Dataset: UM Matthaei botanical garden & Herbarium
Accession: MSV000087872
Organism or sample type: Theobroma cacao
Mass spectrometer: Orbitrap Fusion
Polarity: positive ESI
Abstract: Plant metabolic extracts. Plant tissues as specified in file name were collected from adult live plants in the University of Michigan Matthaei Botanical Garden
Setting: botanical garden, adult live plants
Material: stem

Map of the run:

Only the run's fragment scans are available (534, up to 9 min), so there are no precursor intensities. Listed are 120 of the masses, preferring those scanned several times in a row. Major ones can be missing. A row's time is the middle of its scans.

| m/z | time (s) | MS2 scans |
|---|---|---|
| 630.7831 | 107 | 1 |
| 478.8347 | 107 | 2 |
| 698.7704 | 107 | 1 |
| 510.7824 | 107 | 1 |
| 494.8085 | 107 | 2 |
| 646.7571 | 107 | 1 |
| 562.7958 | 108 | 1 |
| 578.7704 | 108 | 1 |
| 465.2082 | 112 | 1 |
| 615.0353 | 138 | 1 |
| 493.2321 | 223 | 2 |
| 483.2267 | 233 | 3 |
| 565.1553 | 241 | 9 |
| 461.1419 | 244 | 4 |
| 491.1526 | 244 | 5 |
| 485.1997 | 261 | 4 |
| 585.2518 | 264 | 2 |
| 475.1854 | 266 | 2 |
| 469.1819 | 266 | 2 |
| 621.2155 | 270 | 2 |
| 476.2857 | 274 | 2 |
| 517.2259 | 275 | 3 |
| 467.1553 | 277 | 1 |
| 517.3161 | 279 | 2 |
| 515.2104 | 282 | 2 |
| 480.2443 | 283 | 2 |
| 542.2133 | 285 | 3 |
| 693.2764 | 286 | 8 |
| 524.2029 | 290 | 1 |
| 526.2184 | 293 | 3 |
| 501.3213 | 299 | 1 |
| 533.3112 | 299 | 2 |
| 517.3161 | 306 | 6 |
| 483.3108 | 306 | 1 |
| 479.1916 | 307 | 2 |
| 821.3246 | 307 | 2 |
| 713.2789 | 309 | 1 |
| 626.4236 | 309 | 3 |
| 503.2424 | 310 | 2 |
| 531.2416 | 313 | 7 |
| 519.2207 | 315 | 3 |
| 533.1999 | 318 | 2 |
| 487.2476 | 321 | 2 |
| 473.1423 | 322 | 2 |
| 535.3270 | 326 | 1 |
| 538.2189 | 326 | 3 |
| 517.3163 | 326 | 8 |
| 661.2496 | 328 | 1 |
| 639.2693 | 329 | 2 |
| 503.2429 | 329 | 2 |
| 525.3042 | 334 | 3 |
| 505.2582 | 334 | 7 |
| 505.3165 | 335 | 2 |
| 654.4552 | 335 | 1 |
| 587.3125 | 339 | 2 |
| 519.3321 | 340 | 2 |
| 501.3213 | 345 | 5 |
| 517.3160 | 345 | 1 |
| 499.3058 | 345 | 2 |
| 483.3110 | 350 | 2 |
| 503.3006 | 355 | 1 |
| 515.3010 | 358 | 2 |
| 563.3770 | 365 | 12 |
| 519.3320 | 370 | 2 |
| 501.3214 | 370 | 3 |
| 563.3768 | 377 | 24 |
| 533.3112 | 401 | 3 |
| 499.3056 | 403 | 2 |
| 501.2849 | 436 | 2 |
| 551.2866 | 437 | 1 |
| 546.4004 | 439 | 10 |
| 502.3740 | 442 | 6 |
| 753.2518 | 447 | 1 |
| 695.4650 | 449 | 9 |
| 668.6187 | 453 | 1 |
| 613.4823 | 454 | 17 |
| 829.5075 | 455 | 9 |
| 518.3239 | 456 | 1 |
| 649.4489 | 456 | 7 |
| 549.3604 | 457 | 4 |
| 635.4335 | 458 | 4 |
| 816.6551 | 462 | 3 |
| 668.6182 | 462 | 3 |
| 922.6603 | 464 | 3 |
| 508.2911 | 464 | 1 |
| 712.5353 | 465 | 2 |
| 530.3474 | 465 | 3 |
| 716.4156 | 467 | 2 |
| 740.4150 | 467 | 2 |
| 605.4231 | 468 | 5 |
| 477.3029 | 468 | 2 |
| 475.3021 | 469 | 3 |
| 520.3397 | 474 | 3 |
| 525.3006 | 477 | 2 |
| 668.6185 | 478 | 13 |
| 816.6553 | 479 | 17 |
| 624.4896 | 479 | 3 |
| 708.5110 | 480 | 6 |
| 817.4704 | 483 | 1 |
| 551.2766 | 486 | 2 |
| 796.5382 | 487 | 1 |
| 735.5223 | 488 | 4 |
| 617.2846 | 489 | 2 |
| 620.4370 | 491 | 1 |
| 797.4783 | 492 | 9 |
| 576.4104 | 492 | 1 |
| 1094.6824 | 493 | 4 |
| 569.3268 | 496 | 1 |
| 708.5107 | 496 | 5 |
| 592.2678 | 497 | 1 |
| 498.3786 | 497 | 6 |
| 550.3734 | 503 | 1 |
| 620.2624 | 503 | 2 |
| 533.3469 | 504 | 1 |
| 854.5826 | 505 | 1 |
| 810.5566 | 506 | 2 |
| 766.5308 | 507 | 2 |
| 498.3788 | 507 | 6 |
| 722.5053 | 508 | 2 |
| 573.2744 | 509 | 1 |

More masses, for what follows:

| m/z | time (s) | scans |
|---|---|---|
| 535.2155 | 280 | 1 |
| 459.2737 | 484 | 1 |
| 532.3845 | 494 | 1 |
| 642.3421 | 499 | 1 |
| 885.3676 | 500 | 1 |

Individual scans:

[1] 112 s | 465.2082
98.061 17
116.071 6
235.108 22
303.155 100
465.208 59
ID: [M+H]+ of C19H32N2O11; a weak lead is COC1=C(NC(CCC(N)=O)COC2OC(CO)C(O)C(O)C2O)CC(O)(CO)CC1=O or something close to it. Estimated probability 0.51.
Chance of each structure for C19H32N2O11 [M+H]+:
- 26% COC1=C(NC(CCC(N)=O)COC2OC(CO)C(O)C(O)C2O)CC(O)(CO)CC1=O
- 13% COC1=C(NC(CCC(N)=O)COC2C(CO)OC(O)C(O)C2O)CC(O)(CO)CC1=O
- 61% something else
Peaks:
- m/z 465.208 C19H33N2O11+ precursor
- m/z 303.155 C13H23N2O6+ (C6H10O5 lost)
- m/z 235.108 C12H15N2O3+
- m/z 116.071 C5H10NO2+
- m/z 98.061 C5H8NO+

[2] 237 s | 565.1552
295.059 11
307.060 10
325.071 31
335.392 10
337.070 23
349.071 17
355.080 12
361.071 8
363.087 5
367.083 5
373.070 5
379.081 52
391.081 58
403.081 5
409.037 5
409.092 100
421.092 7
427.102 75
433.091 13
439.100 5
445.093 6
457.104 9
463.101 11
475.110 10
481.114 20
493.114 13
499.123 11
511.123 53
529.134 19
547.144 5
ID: Isoschaftoside, C26H28O14, [M+H]+, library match (level 2). SMILES OCC1OC(c2c(O)c(C3OCC(O)C(O)C3O)c(O)c3c(=O)cc(-c4ccc(O)cc4)oc23)C(O)C(O)C1O The isomer Schaftoside (O=c1cc(-c2ccc(O)cc2)oc2c(C3OCC(O)C(O)C3O)c(O)c(C3OC(CO)C(O)C(O)C3O)c(O)c12) fits about as well.
Peaks:
- m/z 529.134 C26H25O12+ (2 H2O lost)
- m/z 511.123 C26H23O11+ (3 H2O lost)
- m/z 499.123 C25H23O11+
- m/z 493.114 C26H21O10+
- m/z 481.114 C25H21O10+
- m/z 475.110 C19H23O14+ (C7H6 lost)
- m/z 463.101 C25H19O9+
- m/z 445.093 C25H17O8+
- m/z 433.091 C24H17O8+
- m/z 427.102 C22H19O9+ (C4H10O5 lost)
- m/z 421.092 C23H17O8+
- m/z 403.081 C23H15O7+
- m/z 367.083 C20H15O7+ (C6H14O7 lost)
- m/z 355.080 C19H15O7+
- m/z 337.070 C19H13O6+
- m/z 325.071 C18H13O6+
- m/z 307.060 C18H11O5+
- m/z 295.059 C17H11O5+

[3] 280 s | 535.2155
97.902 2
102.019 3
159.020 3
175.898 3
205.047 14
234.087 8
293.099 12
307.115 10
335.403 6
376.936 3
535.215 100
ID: [M+Na]+ of C25H36O11; best candidate, uncertain: COc1cc(C(O)C(CO)Oc2c(OC)cc(CCCO)cc2OC)cc(OC)c1OC(CO)CO. Estimated probability 0.68.
Chance of each structure for C25H36O11 [M+Na]+:
- 68% COc1cc(C(O)C(CO)Oc2c(OC)cc(CCCO)cc2OC)cc(OC)c1OC(CO)CO
- 32% something else
Peaks:
- m/z 535.215 C25H36NaO11+ precursor
- m/z 307.115 C14H20NaO6+
- m/z 293.099 C13H18NaO6+
- m/z 234.087 C11H15NaO4+•
- m/z 205.047 C9H10NaO4+

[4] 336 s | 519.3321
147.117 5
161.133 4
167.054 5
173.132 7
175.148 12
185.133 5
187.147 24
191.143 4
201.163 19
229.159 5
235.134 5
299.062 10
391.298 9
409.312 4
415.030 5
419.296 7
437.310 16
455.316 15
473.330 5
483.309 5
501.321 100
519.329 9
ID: Likely CC1(C)CCC2(C(=O)O)CCC3(C)C(=CCC4C5(C)CC(O)C(O)C(C)(C(=O)O)C5CCC43C)C2C1O or a close isomer (C30H46O7, [M+H]+). Estimated probability 0.82.
Chance of each structure for C30H46O7 [M+H]+:
- 15% CC1(C)CCC2(C(=O)O)CCC3(C)C(=CCC4C5(C)CC(O)C(O)C(C)(C(=O)O)C5CCC43C)C2C1O
- 5% Corosin, CC1CCC2(C(=O)O)CCC3(C)C(=CCC4C5(C)CC(O)C(O)C(C)(C(=O)O)C5CCC43C)C2C1(C)O
- 5% Presenegenin, CC1(C)CCC2(C(=O)O)CCC3(CO)C(=CCC4C5(C)CC(O)C(O)C(C)(C(=O)O)C5CCC43C)C2C1
- 3% CC1(C)CCC2(C(=O)O)CCC3(C)C(=CCC4C5(C)CC(O)C(O)C(C)(OC=O)C5CCC43C)C2C1O
- 3% jaligonic acid, CC1(C(=O)O)CCC2(C(=O)O)CCC3(C)C(=CCC4C5(C)CC(O)C(O)C(C)(CO)C5CCC43C)C2C1
- 69% something else
Peaks:
- m/z 519.329 C30H47O7+ precursor
- m/z 501.321 C30H45O6+ (H2O lost)
- m/z 483.309 C30H43O5+ (2 H2O lost)
- m/z 455.316 C29H43O4+ (CH2O2 + H2O lost)
- m/z 419.296 C29H39O2+
- m/z 409.312 C28H41O2+ (C2H6O5 lost)
- m/z 391.298 C28H39O+
- m/z 235.134 C14H19O3+
- m/z 229.159 C16H21O+
- m/z 201.163 C15H21+
- m/z 191.143 C13H19O+
- m/z 187.147 C14H19+
- m/z 185.133 C14H17+
- m/z 175.148 C13H19+
- m/z 173.132 C13H17+
- m/z 167.054 C5H11O6+
- m/z 161.133 C12H17+
- m/z 147.117 C11H15+

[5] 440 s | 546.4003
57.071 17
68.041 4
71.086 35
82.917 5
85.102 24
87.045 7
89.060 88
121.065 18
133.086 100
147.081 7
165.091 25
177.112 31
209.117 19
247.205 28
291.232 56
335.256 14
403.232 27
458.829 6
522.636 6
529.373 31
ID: [M+NH4]+ of C29H52O8; best candidate, uncertain: CCCCCCCCCc1ccc(OCCOCCOCCOCCOCCOCCOCCO)cc1. Estimated probability 0.55.
Chance of each structure for C29H52O8 [M+NH4]+:
- 55% CCCCCCCCCc1ccc(OCCOCCOCCOCCOCCOCCOCCO)cc1
- 9% CCCCCCC(C)(C)c1ccc(OCCOCCOCCOCCOCCOCCOCCO)cc1
- 4% CCC(C)CCC(CC)c1ccc(OCCOCCOCCOCCOCCOCCOCCO)cc1
- 32% something else
Peaks:
- m/z 529.373 C29H53O8+ (NH3 lost)
- m/z 403.232 C20H35O8+ (C9H21N lost)
- m/z 291.232 C19H31O2+
- m/z 247.205 C17H27O+
- m/z 209.117 C12H17O3+
- m/z 165.091 C10H13O2+
- m/z 147.081 C10H11O+
- m/z 121.065 C8H9O+
- m/z 87.045 C4H7O2+
- m/z 85.102 C6H13+
- m/z 71.086 C5H11+
- m/z 57.071 C4H9+

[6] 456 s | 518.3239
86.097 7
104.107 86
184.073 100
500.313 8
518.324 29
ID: Lipid: LPC 18:3 (C26H48NO7P, [M+H]+). The chain is known only by its carbons and double bonds.
Peaks:
- m/z 518.324 C26H49NO7P+ precursor
- m/z 500.313 C26H47NO6P+ (H2O lost)
- m/z 184.073 C5H15NO4P+
- m/z 104.107 C5H14NO+
- m/z 86.097 C5H12N+

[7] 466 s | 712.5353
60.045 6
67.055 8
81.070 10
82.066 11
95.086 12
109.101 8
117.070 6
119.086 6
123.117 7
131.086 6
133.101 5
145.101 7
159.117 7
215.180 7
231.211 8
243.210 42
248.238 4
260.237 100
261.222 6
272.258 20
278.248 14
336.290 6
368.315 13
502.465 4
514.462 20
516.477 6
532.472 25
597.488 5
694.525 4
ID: Tentatively the lipid HexCer 34:3;O3 (C40H73NO9, [M+H]+). Estimated probability 0.60.
Peaks:
- m/z 694.525 C40H72NO8+ (H2O lost)
- m/z 597.488 C39H65O4+
- m/z 532.472 C34H62NO3+ (C6H12O6 lost)
- m/z 516.477 C34H62NO2+ (C6H12O7 lost)
- m/z 514.462 C34H60NO2+ (C6H14O7 lost)
- m/z 502.465 C33H60NO2+
- m/z 368.315 C22H42NO3+
- m/z 336.290 C21H38NO2+
- m/z 278.248 C18H32NO+
- m/z 272.258 C16H34NO2+
- m/z 261.222 C18H29O+
- m/z 260.237 C18H30N+
- m/z 248.238 C17H30N+
- m/z 243.210 C18H27+
- m/z 231.211 C17H27+
- m/z 215.180 C16H23+
- m/z 159.117 C12H15+
- m/z 145.101 C11H13+
- m/z 133.101 C10H13+
- m/z 131.086 C10H11+
- m/z 123.117 C9H15+
- m/z 119.086 C9H11+
- m/z 117.070 C9H9+
- m/z 109.101 C8H13+
- m/z 95.086 C7H11+
- m/z 82.066 C5H8N+
- m/z 81.070 C6H9+
- m/z 67.055 C5H7+
- m/z 60.045 C2H6NO+

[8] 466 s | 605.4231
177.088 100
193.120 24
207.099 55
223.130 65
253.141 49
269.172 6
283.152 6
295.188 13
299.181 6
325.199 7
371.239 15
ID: [M+Na]+ of C30H62O10; a weak lead is Polidocanol, CCCCCCCCCCCCOCCOCCOCCOCCOCCOCCOCCOCCOCCO or something close to it. Another ion of the same compound would help confirm this. Estimated probability 0.68.
Peaks:
- m/z 371.239 C18H36NaO6+
- m/z 269.172 C13H26NaO4+

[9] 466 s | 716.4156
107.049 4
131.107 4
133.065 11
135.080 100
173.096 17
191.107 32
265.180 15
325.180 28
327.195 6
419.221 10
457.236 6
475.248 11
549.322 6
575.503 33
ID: [M+NH4]+ of C43H54O8; a weak lead is CCCCOCC(O)COc1ccc(C(C)(C)c2ccc(OCC(O)COc3ccc(C(C)(C)c4ccc(OCC5CO5)cc4)cc3)cc2)cc1 or something close to it. Estimated probability 0.51.
Chance of each structure for C43H54O8 [M+NH4]+:
- 37% CCCCOCC(O)COc1ccc(C(C)(C)c2ccc(OCC(O)COc3ccc(C(C)(C)c4ccc(OCC5CO5)cc4)cc3)cc2)cc1
- 15% CC(C)COCC(O)COc1ccc(C(C)(C)c2ccc(OCC(O)COc3ccc(C(C)(C)c4ccc(OCC5CO5)cc4)cc3)cc2)cc1
- 48% something else
Peaks:
- m/z 549.322 C34H45O6+ (C9H13NO2 lost)
- m/z 475.248 C30H35O5+
- m/z 457.236 C30H33O4+
- m/z 419.221 C27H31O4+
- m/z 327.195 C21H27O3+
- m/z 325.180 C21H25O3+
- m/z 265.180 C16H25O3+
- m/z 191.107 C12H15O2+
- m/z 173.096 C12H13O+
- m/z 135.080 C9H11O+
- m/z 133.065 C9H9O+
- m/z 131.107 C7H15O2+
- m/z 107.049 C7H7O+

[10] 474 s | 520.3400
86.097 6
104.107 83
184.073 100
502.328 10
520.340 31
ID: lysophosphatidylcholine; LPC 18:2; C26H50NO7P; [M+H]+. Double-bond position and branching are not determined.
Peaks:
- m/z 520.340 C26H51NO7P+ precursor
- m/z 502.328 C26H49NO6P+ (H2O lost)
- m/z 184.073 C5H15NO4P+
- m/z 104.107 C5H14NO+
- m/z 86.097 C5H12N+

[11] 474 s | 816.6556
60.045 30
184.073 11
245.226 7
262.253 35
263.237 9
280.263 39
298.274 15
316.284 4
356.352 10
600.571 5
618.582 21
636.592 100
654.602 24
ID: Tentatively the lipid HexCer 40:1;O4 (C46H89NO10, [M+H]+). Estimated probability 0.67.
Peaks:
- m/z 654.602 C40H80NO5+ (C6H10O5 lost)
- m/z 636.592 C40H78NO4+ (C6H12O6 lost)
- m/z 618.582 C40H76NO3+ (C6H14O7 lost)
- m/z 356.352 C22H46NO2+
- m/z 316.284 C18H38NO3+
- m/z 298.274 C18H36NO2+
- m/z 280.263 C18H34NO+
- m/z 263.237 C18H31O+
- m/z 262.253 C18H32N+
- m/z 245.226 C18H29+
- m/z 60.045 C2H6NO+

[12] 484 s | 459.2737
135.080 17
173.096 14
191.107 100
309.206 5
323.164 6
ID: Likely CCCCOCCOCC(O)COc1ccc(C(C)(C)c2ccc(OCC3CO3)cc2)cc1 (C27H38O6, [M+H]+). Estimated probability 0.71.
Chance of each structure for C27H38O6 [M+H]+:
- 71% CCCCOCCOCC(O)COc1ccc(C(C)(C)c2ccc(OCC3CO3)cc2)cc1
- 29% something else
Peaks:
- m/z 309.206 C18H29O4+ (C9H10O2 lost)
- m/z 191.107 C12H15O2+
- m/z 173.096 C12H13O+
- m/z 135.080 C9H11O+

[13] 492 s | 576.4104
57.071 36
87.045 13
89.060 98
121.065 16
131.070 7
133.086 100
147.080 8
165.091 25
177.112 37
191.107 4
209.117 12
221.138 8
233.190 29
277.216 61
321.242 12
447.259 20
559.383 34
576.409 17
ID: [M+NH4]+ of C30H54O9; best candidate, uncertain: Anapoe-X-114, CC(C)(C)CC(C)(C)c1ccc(OCCOCCOCCOCCOCCOCCOCCOCCO)cc1. Estimated probability 0.54.
Chance of each structure for C30H54O9 [M+NH4]+:
- 54% Anapoe-X-114, CC(C)(C)CC(C)(C)c1ccc(OCCOCCOCCOCCOCCOCCOCCOCCO)cc1
- 11% CCCCCCCCc1ccc(OCCOCCOCCOCCOCCOCCOCCOCCO)cc1
- 35% something else
Peaks:
- m/z 576.409 C30H58NO9+ precursor
- m/z 559.383 C30H55O9+ (NH3 lost)
- m/z 447.259 C22H39O9+ (C8H19N lost)
- m/z 277.216 C18H29O2+
- m/z 233.190 C16H25O+
- m/z 221.138 C10H21O5+
- m/z 209.117 C12H17O3+
- m/z 191.107 C12H15O2+
- m/z 177.112 C8H17O4+
- m/z 165.091 C10H13O2+
- m/z 147.080 C10H11O+
- m/z 133.086 C6H13O3+
- m/z 131.070 C6H11O3+
- m/z 121.065 C8H9O+
- m/z 89.060 C4H9O2+
- m/z 87.045 C4H7O2+
- m/z 57.071 C4H9+

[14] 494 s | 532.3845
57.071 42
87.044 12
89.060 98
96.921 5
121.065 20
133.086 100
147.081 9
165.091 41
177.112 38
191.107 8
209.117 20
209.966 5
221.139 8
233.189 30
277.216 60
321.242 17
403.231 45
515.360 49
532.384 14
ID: Likely CC(C)(C)CC(C)(C)c1ccc(OCCOCCOCCOCCOCCOCCOCCO)cc1 (C28H50O8, [M+NH4]+). Estimated probability 0.79.
Chance of each structure for C28H50O8 [M+NH4]+:
- 79% CC(C)(C)CC(C)(C)c1ccc(OCCOCCOCCOCCOCCOCCOCCO)cc1
- 21% something else
Peaks:
- m/z 532.384 C28H54NO8+ precursor
- m/z 515.360 C28H51O8+ (NH3 lost)
- m/z 403.231 C20H35O8+ (C8H19N lost)
- m/z 277.216 C18H29O2+
- m/z 209.117 C12H17O3+
- m/z 191.107 C12H15O2+
- m/z 165.091 C10H13O2+
- m/z 147.081 C10H11O+
- m/z 121.065 C8H9O+
- m/z 87.044 C4H7O2+
- m/z 57.071 C4H9+

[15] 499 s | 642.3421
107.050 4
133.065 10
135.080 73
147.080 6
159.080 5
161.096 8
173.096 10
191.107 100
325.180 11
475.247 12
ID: Likely CC(C)(c1ccc(OCC(O)COc2ccc(C(C)(C)c3ccc(OCC4CO4)cc3)cc2)cc1)c1ccc(OCC2CO2)cc1 (C39H44O7, [M+NH4]+). Estimated probability 0.70.
Chance of each structure for C39H44O7 [M+NH4]+:
- 70% CC(C)(c1ccc(OCC(O)COc2ccc(C(C)(C)c3ccc(OCC4CO4)cc3)cc2)cc1)c1ccc(OCC2CO2)cc1
- 30% something else
Peaks:
- m/z 475.247 C30H35O5+ (C9H13NO2 lost)
- m/z 325.180 C21H25O3+
- m/z 191.107 C12H15O2+
- m/z 173.096 C12H13O+
- m/z 161.096 C11H13O+
- m/z 159.080 C11H11O+
- m/z 147.080 C10H11O+
- m/z 135.080 C9H11O+
- m/z 133.065 C9H9O+
- m/z 107.050 C7H7O+

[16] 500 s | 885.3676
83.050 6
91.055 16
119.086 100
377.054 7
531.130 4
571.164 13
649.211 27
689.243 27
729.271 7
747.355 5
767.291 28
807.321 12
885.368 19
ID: [M+H]+ of C53H58O8P2; best candidate, uncertain: CC(C)(c1ccccc1)c1ccc(OP2(=O)OCC3(CO2)COP(=O)(Oc2ccc(C(C)(C)c4ccccc4)cc2C(C)(C)c2ccccc2)OC3)c(C(C)(C)c2ccccc2)c1. Estimated probability 0.70.
Chance of each structure for C53H58O8P2 [M+H]+:
- 70% CC(C)(c1ccccc1)c1ccc(OP2(=O)OCC3(CO2)COP(=O)(Oc2ccc(C(C)(C)c4ccccc4)cc2C(C)(C)c2ccccc2)OC3)c(C(C)(C)c2ccccc2)c1
- 30% something else
Peaks:
- m/z 885.368 C53H59O8P2+ precursor
- m/z 807.321 C47H53O8P2+ (C6H6 lost)
- m/z 729.271 C41H47O8P2+ (C12H12 lost)
- m/z 571.164 C29H33O8P2+
- m/z 531.130 C33H25O3P2+
- m/z 377.054 C14H19O8P2+
- m/z 119.086 C9H11+
- m/z 91.055 C7H7+
- m/z 83.050 C5H7O+

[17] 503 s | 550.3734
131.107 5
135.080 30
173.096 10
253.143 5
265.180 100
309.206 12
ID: [M+NH4]+ of C31H48O7; best candidate, uncertain: CCCCOCCOCC(O)COc1ccc(C(C)(C)c2ccc(OCC(O)COCCCC)cc2)cc1. Estimated probability 0.65.
Chance of each structure for C31H48O7 [M+NH4]+:
- 65% CCCCOCCOCC(O)COc1ccc(C(C)(C)c2ccc(OCC(O)COCCCC)cc2)cc1
- 3% CC(C)COCCOCC(O)COc1ccc(C(C)(C)c2ccc(OCC(O)COCC(C)C)cc2)cc1 (in silico)
- 32% something else
Peaks:
- m/z 309.206 C18H29O4+
- m/z 265.180 C16H25O3+
- m/z 253.143 C14H21O4+
- m/z 173.096 C12H13O+
- m/z 135.080 C9H11O+
- m/z 131.107 C7H15O2+

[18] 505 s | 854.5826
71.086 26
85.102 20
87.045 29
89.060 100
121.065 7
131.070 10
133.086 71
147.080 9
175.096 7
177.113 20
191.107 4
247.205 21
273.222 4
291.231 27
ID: [M+NH4]+ of C43H80O15; a weak lead is CCCCCCCCCc1ccc(OCCOCCOCCOCCOCCOCCOCCOCCOCCOCCOCCOCCOCCOCCO)cc1 or something close to it. Estimated probability 0.52.
Chance of each structure for C43H80O15 [M+NH4]+:
- 33% CCCCCCCCCc1ccc(OCCOCCOCCOCCOCCOCCOCCOCCOCCOCCOCCOCCOCCOCCO)cc1
- 6% CCC(C)CCC(CC)c1ccc(OCCOCCOCCOCCOCCOCCOCCOCCOCCOCCOCCOCCOCCOCCO)cc1
- 4% CCCCCCC(C)(C)c1ccc(OCCOCCOCCOCCOCCOCCOCCOCCOCCOCCOCCOCCOCCOCCO)cc1
- 57% something else
Peaks:
- m/z 291.231 C19H31O2+
- m/z 273.222 C19H29O+
- m/z 247.205 C17H27O+
- m/z 191.107 C12H15O2+
- m/z 177.113 C8H17O4+
- m/z 175.096 C8H15O4+
- m/z 147.080 C10H11O+
- m/z 133.086 C6H13O3+
- m/z 131.070 C6H11O3+
- m/z 121.065 C8H9O+
- m/z 89.060 C4H9O2+
- m/z 87.045 C4H7O2+
- m/z 85.102 C6H13+
- m/z 71.086 C5H11+

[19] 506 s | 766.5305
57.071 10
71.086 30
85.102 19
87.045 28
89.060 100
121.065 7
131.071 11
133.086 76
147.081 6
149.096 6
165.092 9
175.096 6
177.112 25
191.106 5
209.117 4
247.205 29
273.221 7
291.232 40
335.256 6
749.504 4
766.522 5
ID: [M+NH4]+ of C39H72O13; a weak lead is CCCCCCCCCc1ccc(OCCOCCOCCOCCOCCOCCOCCOCCOCCOCCOCCOCCO)cc1 or something close to it. Estimated probability 0.52.
Chance of each structure for C39H72O13 [M+NH4]+:
- 33% CCCCCCCCCc1ccc(OCCOCCOCCOCCOCCOCCOCCOCCOCCOCCOCCOCCO)cc1
- 4% CCCCCCC(C)(C)c1ccc(OCCOCCOCCOCCOCCOCCOCCOCCOCCOCCOCCOCCO)cc1
- 63% something else
Peaks:
- m/z 749.504 C39H73O13+ (NH3 lost)
- m/z 291.232 C19H31O2+
- m/z 273.221 C19H29O+
- m/z 247.205 C17H27O+
- m/z 209.117 C12H17O3+
- m/z 191.106 C12H15O2+
- m/z 177.112 C8H17O4+
- m/z 175.096 C8H15O4+
- m/z 165.092 C10H13O2+
- m/z 149.096 C10H13O+
- m/z 147.081 C10H11O+
- m/z 133.086 C6H13O3+
- m/z 131.071 C6H11O3+
- m/z 121.065 C8H9O+
- m/z 89.060 C4H9O2+
- m/z 87.045 C4H7O2+
- m/z 85.102 C6H13+
- m/z 71.086 C5H11+
- m/z 57.071 C4H9+

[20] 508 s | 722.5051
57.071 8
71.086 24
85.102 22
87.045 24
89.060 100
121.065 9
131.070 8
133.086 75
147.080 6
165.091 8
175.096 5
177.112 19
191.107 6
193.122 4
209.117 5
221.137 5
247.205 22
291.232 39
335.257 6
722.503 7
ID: [M+NH4]+ of C37H68O12; a weak lead is CCCCCCCCCc1ccc(OCCOCCOCCOCCOCCOCCOCCOCCOCCOCCOCCO)cc1 or something close to it. Estimated probability 0.53.
Chance of each structure for C37H68O12 [M+NH4]+:
- 37% CCCCCCCCCc1ccc(OCCOCCOCCOCCOCCOCCOCCOCCOCCOCCOCCO)cc1
- 11% CCCCCCC(C)(C)c1ccc(OCCOCCOCCOCCOCCOCCOCCOCCOCCOCCOCCO)cc1
- 6% CCC(C)CCC(CC)c1ccc(OCCOCCOCCOCCOCCOCCOCCOCCOCCOCCOCCO)cc1
- 46% something else
Peaks:
- m/z 722.503 C37H72NO12+ precursor
- m/z 335.257 C21H35O3+
- m/z 291.232 C19H31O2+
- m/z 247.205 C17H27O+
- m/z 209.117 C12H17O3+
- m/z 193.122 C12H17O2+
- m/z 191.107 C12H15O2+
- m/z 177.112 C8H17O4+
- m/z 175.096 C8H15O4+
- m/z 165.091 C10H13O2+
- m/z 147.080 C10H11O+
- m/z 133.086 C6H13O3+
- m/z 131.070 C6H11O3+
- m/z 121.065 C8H9O+
- m/z 89.060 C4H9O2+
- m/z 87.045 C4H7O2+
- m/z 85.102 C6H13+
- m/z 71.086 C5H11+
- m/z 57.071 C4H9+

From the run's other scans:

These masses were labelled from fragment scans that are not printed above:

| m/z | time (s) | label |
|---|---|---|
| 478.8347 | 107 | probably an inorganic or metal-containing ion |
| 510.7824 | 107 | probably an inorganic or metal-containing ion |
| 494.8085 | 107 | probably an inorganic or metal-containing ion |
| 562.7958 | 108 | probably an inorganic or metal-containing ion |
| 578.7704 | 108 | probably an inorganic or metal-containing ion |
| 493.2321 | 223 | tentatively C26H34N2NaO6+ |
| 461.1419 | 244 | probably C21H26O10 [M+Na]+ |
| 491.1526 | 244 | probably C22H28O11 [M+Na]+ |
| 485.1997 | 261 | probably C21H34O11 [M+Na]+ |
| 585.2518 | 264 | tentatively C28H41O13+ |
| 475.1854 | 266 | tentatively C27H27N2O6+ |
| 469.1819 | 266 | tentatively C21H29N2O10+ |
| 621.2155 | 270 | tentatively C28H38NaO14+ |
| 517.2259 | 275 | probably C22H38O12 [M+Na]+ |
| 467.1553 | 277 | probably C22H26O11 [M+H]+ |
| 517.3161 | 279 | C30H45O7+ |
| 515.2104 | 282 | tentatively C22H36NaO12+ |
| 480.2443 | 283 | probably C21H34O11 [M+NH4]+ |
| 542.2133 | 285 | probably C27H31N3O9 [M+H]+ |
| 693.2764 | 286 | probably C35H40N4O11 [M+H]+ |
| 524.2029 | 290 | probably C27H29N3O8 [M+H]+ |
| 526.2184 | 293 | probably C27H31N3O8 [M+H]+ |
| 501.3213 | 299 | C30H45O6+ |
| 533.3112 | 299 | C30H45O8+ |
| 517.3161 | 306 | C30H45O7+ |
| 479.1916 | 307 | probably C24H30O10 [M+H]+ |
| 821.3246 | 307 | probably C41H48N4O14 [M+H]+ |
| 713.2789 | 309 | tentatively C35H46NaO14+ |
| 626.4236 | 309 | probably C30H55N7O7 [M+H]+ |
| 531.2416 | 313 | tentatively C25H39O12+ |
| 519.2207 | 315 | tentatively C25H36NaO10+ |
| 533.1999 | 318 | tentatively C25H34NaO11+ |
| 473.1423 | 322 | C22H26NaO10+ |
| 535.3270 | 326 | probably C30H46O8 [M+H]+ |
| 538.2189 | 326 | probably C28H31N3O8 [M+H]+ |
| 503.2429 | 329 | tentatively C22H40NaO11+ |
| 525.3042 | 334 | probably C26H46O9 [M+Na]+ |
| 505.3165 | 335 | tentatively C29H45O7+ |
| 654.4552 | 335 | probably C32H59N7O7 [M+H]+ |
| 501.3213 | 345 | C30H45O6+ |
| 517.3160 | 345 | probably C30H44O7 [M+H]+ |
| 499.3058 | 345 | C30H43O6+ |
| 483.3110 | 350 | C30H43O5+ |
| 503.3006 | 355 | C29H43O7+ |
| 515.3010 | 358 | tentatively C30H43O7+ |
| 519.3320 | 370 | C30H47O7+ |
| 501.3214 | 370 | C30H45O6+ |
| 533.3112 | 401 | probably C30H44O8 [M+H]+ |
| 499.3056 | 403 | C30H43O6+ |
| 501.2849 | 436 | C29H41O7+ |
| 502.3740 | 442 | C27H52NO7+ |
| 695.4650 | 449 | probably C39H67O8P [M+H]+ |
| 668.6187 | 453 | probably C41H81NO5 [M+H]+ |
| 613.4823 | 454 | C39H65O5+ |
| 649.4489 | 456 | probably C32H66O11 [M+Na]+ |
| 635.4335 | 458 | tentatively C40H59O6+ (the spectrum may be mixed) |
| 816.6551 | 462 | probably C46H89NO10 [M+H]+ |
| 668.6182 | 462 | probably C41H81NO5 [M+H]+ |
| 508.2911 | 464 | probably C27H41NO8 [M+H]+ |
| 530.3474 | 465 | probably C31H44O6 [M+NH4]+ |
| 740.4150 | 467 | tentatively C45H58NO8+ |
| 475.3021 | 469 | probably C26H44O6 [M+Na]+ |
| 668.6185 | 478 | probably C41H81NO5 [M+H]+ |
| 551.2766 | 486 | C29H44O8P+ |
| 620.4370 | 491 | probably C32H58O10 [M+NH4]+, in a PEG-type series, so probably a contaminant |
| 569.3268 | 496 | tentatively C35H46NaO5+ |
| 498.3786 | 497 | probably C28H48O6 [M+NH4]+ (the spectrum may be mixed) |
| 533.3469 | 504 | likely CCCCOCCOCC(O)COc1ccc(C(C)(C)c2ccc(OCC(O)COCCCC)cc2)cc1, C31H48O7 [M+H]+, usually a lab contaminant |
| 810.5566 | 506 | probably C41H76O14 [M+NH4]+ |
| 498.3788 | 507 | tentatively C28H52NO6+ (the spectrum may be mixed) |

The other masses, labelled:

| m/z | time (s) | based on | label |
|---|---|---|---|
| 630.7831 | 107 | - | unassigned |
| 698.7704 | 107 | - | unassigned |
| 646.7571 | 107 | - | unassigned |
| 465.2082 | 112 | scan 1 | tentatively COC1=C(NC(CCC(N)=O)COC2OC(CO)C(O)C(O)C2O)CC(O)(CO)CC1=O or an isomer, C19H32N2O11 [M+H]+ |
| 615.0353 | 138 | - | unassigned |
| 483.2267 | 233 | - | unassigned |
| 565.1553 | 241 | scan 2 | putatively Isoschaftoside or an isomer, C26H28O14 [M+H]+ |
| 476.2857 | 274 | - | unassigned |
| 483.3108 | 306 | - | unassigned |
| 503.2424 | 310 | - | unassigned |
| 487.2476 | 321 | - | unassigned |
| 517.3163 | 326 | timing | probably [M+H-H2O]+ of the molecule that gives 535.3270 (C30H46O8) |
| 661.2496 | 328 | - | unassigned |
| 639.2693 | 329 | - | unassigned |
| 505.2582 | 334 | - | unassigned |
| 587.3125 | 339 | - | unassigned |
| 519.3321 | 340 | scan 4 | likely CC1(C)CCC2(C(=O)O)CCC3(C)C(=CCC4C5(C)CC(O)C(O)C(C)(C(=O)O)C5CCC43C)C2C1O or an isomer, C30H46O7 [M+H]+ |
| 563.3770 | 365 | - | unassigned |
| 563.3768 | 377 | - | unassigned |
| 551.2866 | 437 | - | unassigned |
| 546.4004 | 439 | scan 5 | tentatively CCCCCCCCCc1ccc(OCCOCCOCCOCCOCCOCCOCCO)cc1, C29H52O8 [M+NH4]+, usually a lab contaminant |
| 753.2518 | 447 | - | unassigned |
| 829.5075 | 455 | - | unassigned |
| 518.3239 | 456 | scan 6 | LPC 18:3, C26H48NO7P [M+H]+ |
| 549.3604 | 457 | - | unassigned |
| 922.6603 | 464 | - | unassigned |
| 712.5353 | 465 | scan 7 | tentatively HexCer 34:3;O3, C40H73NO9 [M+H]+ |
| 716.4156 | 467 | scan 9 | tentatively CCCCOCC(O)COc1ccc(C(C)(C)c2ccc(OCC(O)COc3ccc(C(C)(C)c4ccc(OCC5CO5)cc4)cc3)cc2)cc1 or an isomer, C43H54O8 [M+NH4]+ |
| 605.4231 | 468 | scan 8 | tentatively Polidocanol or an isomer, C30H62O10 [M+Na]+, usually a lab contaminant |
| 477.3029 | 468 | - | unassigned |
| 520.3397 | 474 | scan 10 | LPC 18:2, C26H50NO7P [M+H]+ |
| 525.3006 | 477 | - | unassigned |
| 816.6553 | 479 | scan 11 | tentatively HexCer 40:1;O4, C46H89NO10 [M+H]+ |
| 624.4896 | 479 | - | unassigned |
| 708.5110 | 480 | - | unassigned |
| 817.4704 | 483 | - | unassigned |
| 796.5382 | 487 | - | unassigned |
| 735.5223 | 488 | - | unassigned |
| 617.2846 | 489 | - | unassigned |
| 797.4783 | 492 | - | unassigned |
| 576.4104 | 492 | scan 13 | tentatively Anapoe-X-114, C30H54O9 [M+NH4]+, usually a lab contaminant |
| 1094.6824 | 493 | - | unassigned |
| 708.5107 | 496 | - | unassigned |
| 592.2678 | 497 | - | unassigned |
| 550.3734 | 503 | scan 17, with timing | probably [M+NH4]+ of the molecule that gives 533.3469 (C31H48O7), usually a lab contaminant |
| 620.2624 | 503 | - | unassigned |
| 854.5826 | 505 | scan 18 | tentatively CCCCCCCCCc1ccc(OCCOCCOCCOCCOCCOCCOCCOCCOCCOCCOCCOCCOCCOCCO)cc1 or an isomer, C43H80O15 [M+NH4]+, usually a lab contaminant |
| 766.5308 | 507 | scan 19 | tentatively CCCCCCCCCc1ccc(OCCOCCOCCOCCOCCOCCOCCOCCOCCOCCOCCOCCO)cc1 or an isomer, C39H72O13 [M+NH4]+, usually a lab contaminant |
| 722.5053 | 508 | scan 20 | tentatively CCCCCCCCCc1ccc(OCCOCCOCCOCCOCCOCCOCCOCCOCCOCCOCCO)cc1 or an isomer, C37H68O12 [M+NH4]+, usually a lab contaminant |
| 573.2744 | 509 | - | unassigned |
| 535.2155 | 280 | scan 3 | tentatively COc1cc(C(O)C(CO)Oc2c(OC)cc(CCCO)cc2OC)cc(OC)c1OC(CO)CO, C25H36O11 [M+Na]+ |
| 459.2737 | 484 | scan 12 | likely CCCCOCCOCC(O)COc1ccc(C(C)(C)c2ccc(OCC3CO3)cc2)cc1, C27H38O6 [M+H]+, usually a lab contaminant |
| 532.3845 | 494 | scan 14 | likely CC(C)(C)CC(C)(C)c1ccc(OCCOCCOCCOCCOCCOCCOCCO)cc1, C28H50O8 [M+NH4]+, usually a lab contaminant |
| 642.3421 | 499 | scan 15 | likely CC(C)(c1ccc(OCC(O)COc2ccc(C(C)(C)c3ccc(OCC4CO4)cc3)cc2)cc1)c1ccc(OCC2CO2)cc1, C39H44O7 [M+NH4]+, usually a lab contaminant |
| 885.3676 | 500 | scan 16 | tentatively CC(C)(c1ccccc1)c1ccc(OP2(=O)OCC3(CO2)COP(=O)(Oc2ccc(C(C)(C)c4ccccc4)cc2C(C)(C)c2ccccc2)OC3)c(C(C)(C)c2ccccc2)c1, C53H58O8P2 [M+H]+, usually a lab contaminant |

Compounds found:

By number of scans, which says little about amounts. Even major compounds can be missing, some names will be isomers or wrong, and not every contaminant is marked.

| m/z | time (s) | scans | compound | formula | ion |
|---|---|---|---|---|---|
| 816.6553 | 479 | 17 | tentatively HexCer 40:1;O4 | C46H89NO10 | [M+H]+ |
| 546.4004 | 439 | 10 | tentatively CCCCCCCCCc1ccc(OCCOCCOCCOCCOCCOCCOCCO)cc1, usually a lab contaminant | C29H52O8 | [M+NH4]+ |
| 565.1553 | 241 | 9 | putatively Isoschaftoside or an isomer | C26H28O14 | [M+H]+ |
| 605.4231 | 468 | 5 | tentatively Polidocanol or an isomer, usually a lab contaminant | C30H62O10 | [M+Na]+ |
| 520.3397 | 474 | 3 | LPC 18:2 | C26H50NO7P | [M+H]+ |
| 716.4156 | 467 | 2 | tentatively CCCCOCC(O)COc1ccc(C(C)(C)c2ccc(OCC(O)COc3ccc(C(C)(C)c4ccc(OCC5CO5)cc4)cc3)cc2)cc1 or an isomer | C43H54O8 | [M+NH4]+ |
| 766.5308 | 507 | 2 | tentatively CCCCCCCCCc1ccc(OCCOCCOCCOCCOCCOCCOCCOCCOCCOCCOCCOCCO)cc1 or an isomer, usually a lab contaminant | C39H72O13 | [M+NH4]+ |
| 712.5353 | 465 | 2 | tentatively HexCer 34:3;O3 | C40H73NO9 | [M+H]+ |
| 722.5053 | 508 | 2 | tentatively CCCCCCCCCc1ccc(OCCOCCOCCOCCOCCOCCOCCOCCOCCOCCOCCO)cc1 or an isomer, usually a lab contaminant | C37H68O12 | [M+NH4]+ |
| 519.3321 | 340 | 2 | likely CC1(C)CCC2(C(=O)O)CCC3(C)C(=CCC4C5(C)CC(O)C(O)C(C)(C(=O)O)C5CCC43C)C2C1O or an isomer | C30H46O7 | [M+H]+ |
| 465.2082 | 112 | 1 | tentatively COC1=C(NC(CCC(N)=O)COC2OC(CO)C(O)C(O)C2O)CC(O)(CO)CC1=O or an isomer | C19H32N2O11 | [M+H]+ |
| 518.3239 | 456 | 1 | LPC 18:3 | C26H48NO7P | [M+H]+ |
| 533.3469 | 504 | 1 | likely CCCCOCCOCC(O)COc1ccc(C(C)(C)c2ccc(OCC(O)COCCCC)cc2)cc1, usually a lab contaminant | C31H48O7 | [M+H]+ |
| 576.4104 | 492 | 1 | tentatively Anapoe-X-114, usually a lab contaminant | C30H54O9 | [M+NH4]+ |
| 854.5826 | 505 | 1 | tentatively CCCCCCCCCc1ccc(OCCOCCOCCOCCOCCOCCOCCOCCOCCOCCOCCOCCOCCOCCO)cc1 or an isomer, usually a lab contaminant | C43H80O15 | [M+NH4]+ |
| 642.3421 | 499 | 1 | likely CC(C)(c1ccc(OCC(O)COc2ccc(C(C)(C)c3ccc(OCC4CO4)cc3)cc2)cc1)c1ccc(OCC2CO2)cc1, usually a lab contaminant | C39H44O7 | [M+NH4]+ |
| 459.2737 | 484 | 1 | likely CCCCOCCOCC(O)COc1ccc(C(C)(C)c2ccc(OCC3CO3)cc2)cc1, usually a lab contaminant | C27H38O6 | [M+H]+ |
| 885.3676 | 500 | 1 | tentatively CC(C)(c1ccccc1)c1ccc(OP2(=O)OCC3(CO2)COP(=O)(Oc2ccc(C(C)(C)c4ccccc4)cc2C(C)(C)c2ccccc2)OC3)c(C(C)(C)c2ccccc2)c1, usually a lab contaminant | C53H58O8P2 | [M+H]+ |
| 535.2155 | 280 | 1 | tentatively COc1cc(C(O)C(CO)Oc2c(OC)cc(CCCO)cc2OC)cc(OC)c1OC(CO)CO | C25H36O11 | [M+Na]+ |
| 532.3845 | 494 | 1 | likely CC(C)(C)CC(C)(C)c1ccc(OCCOCCOCCOCCOCCOCCOCCO)cc1, usually a lab contaminant | C28H50O8 | [M+NH4]+ |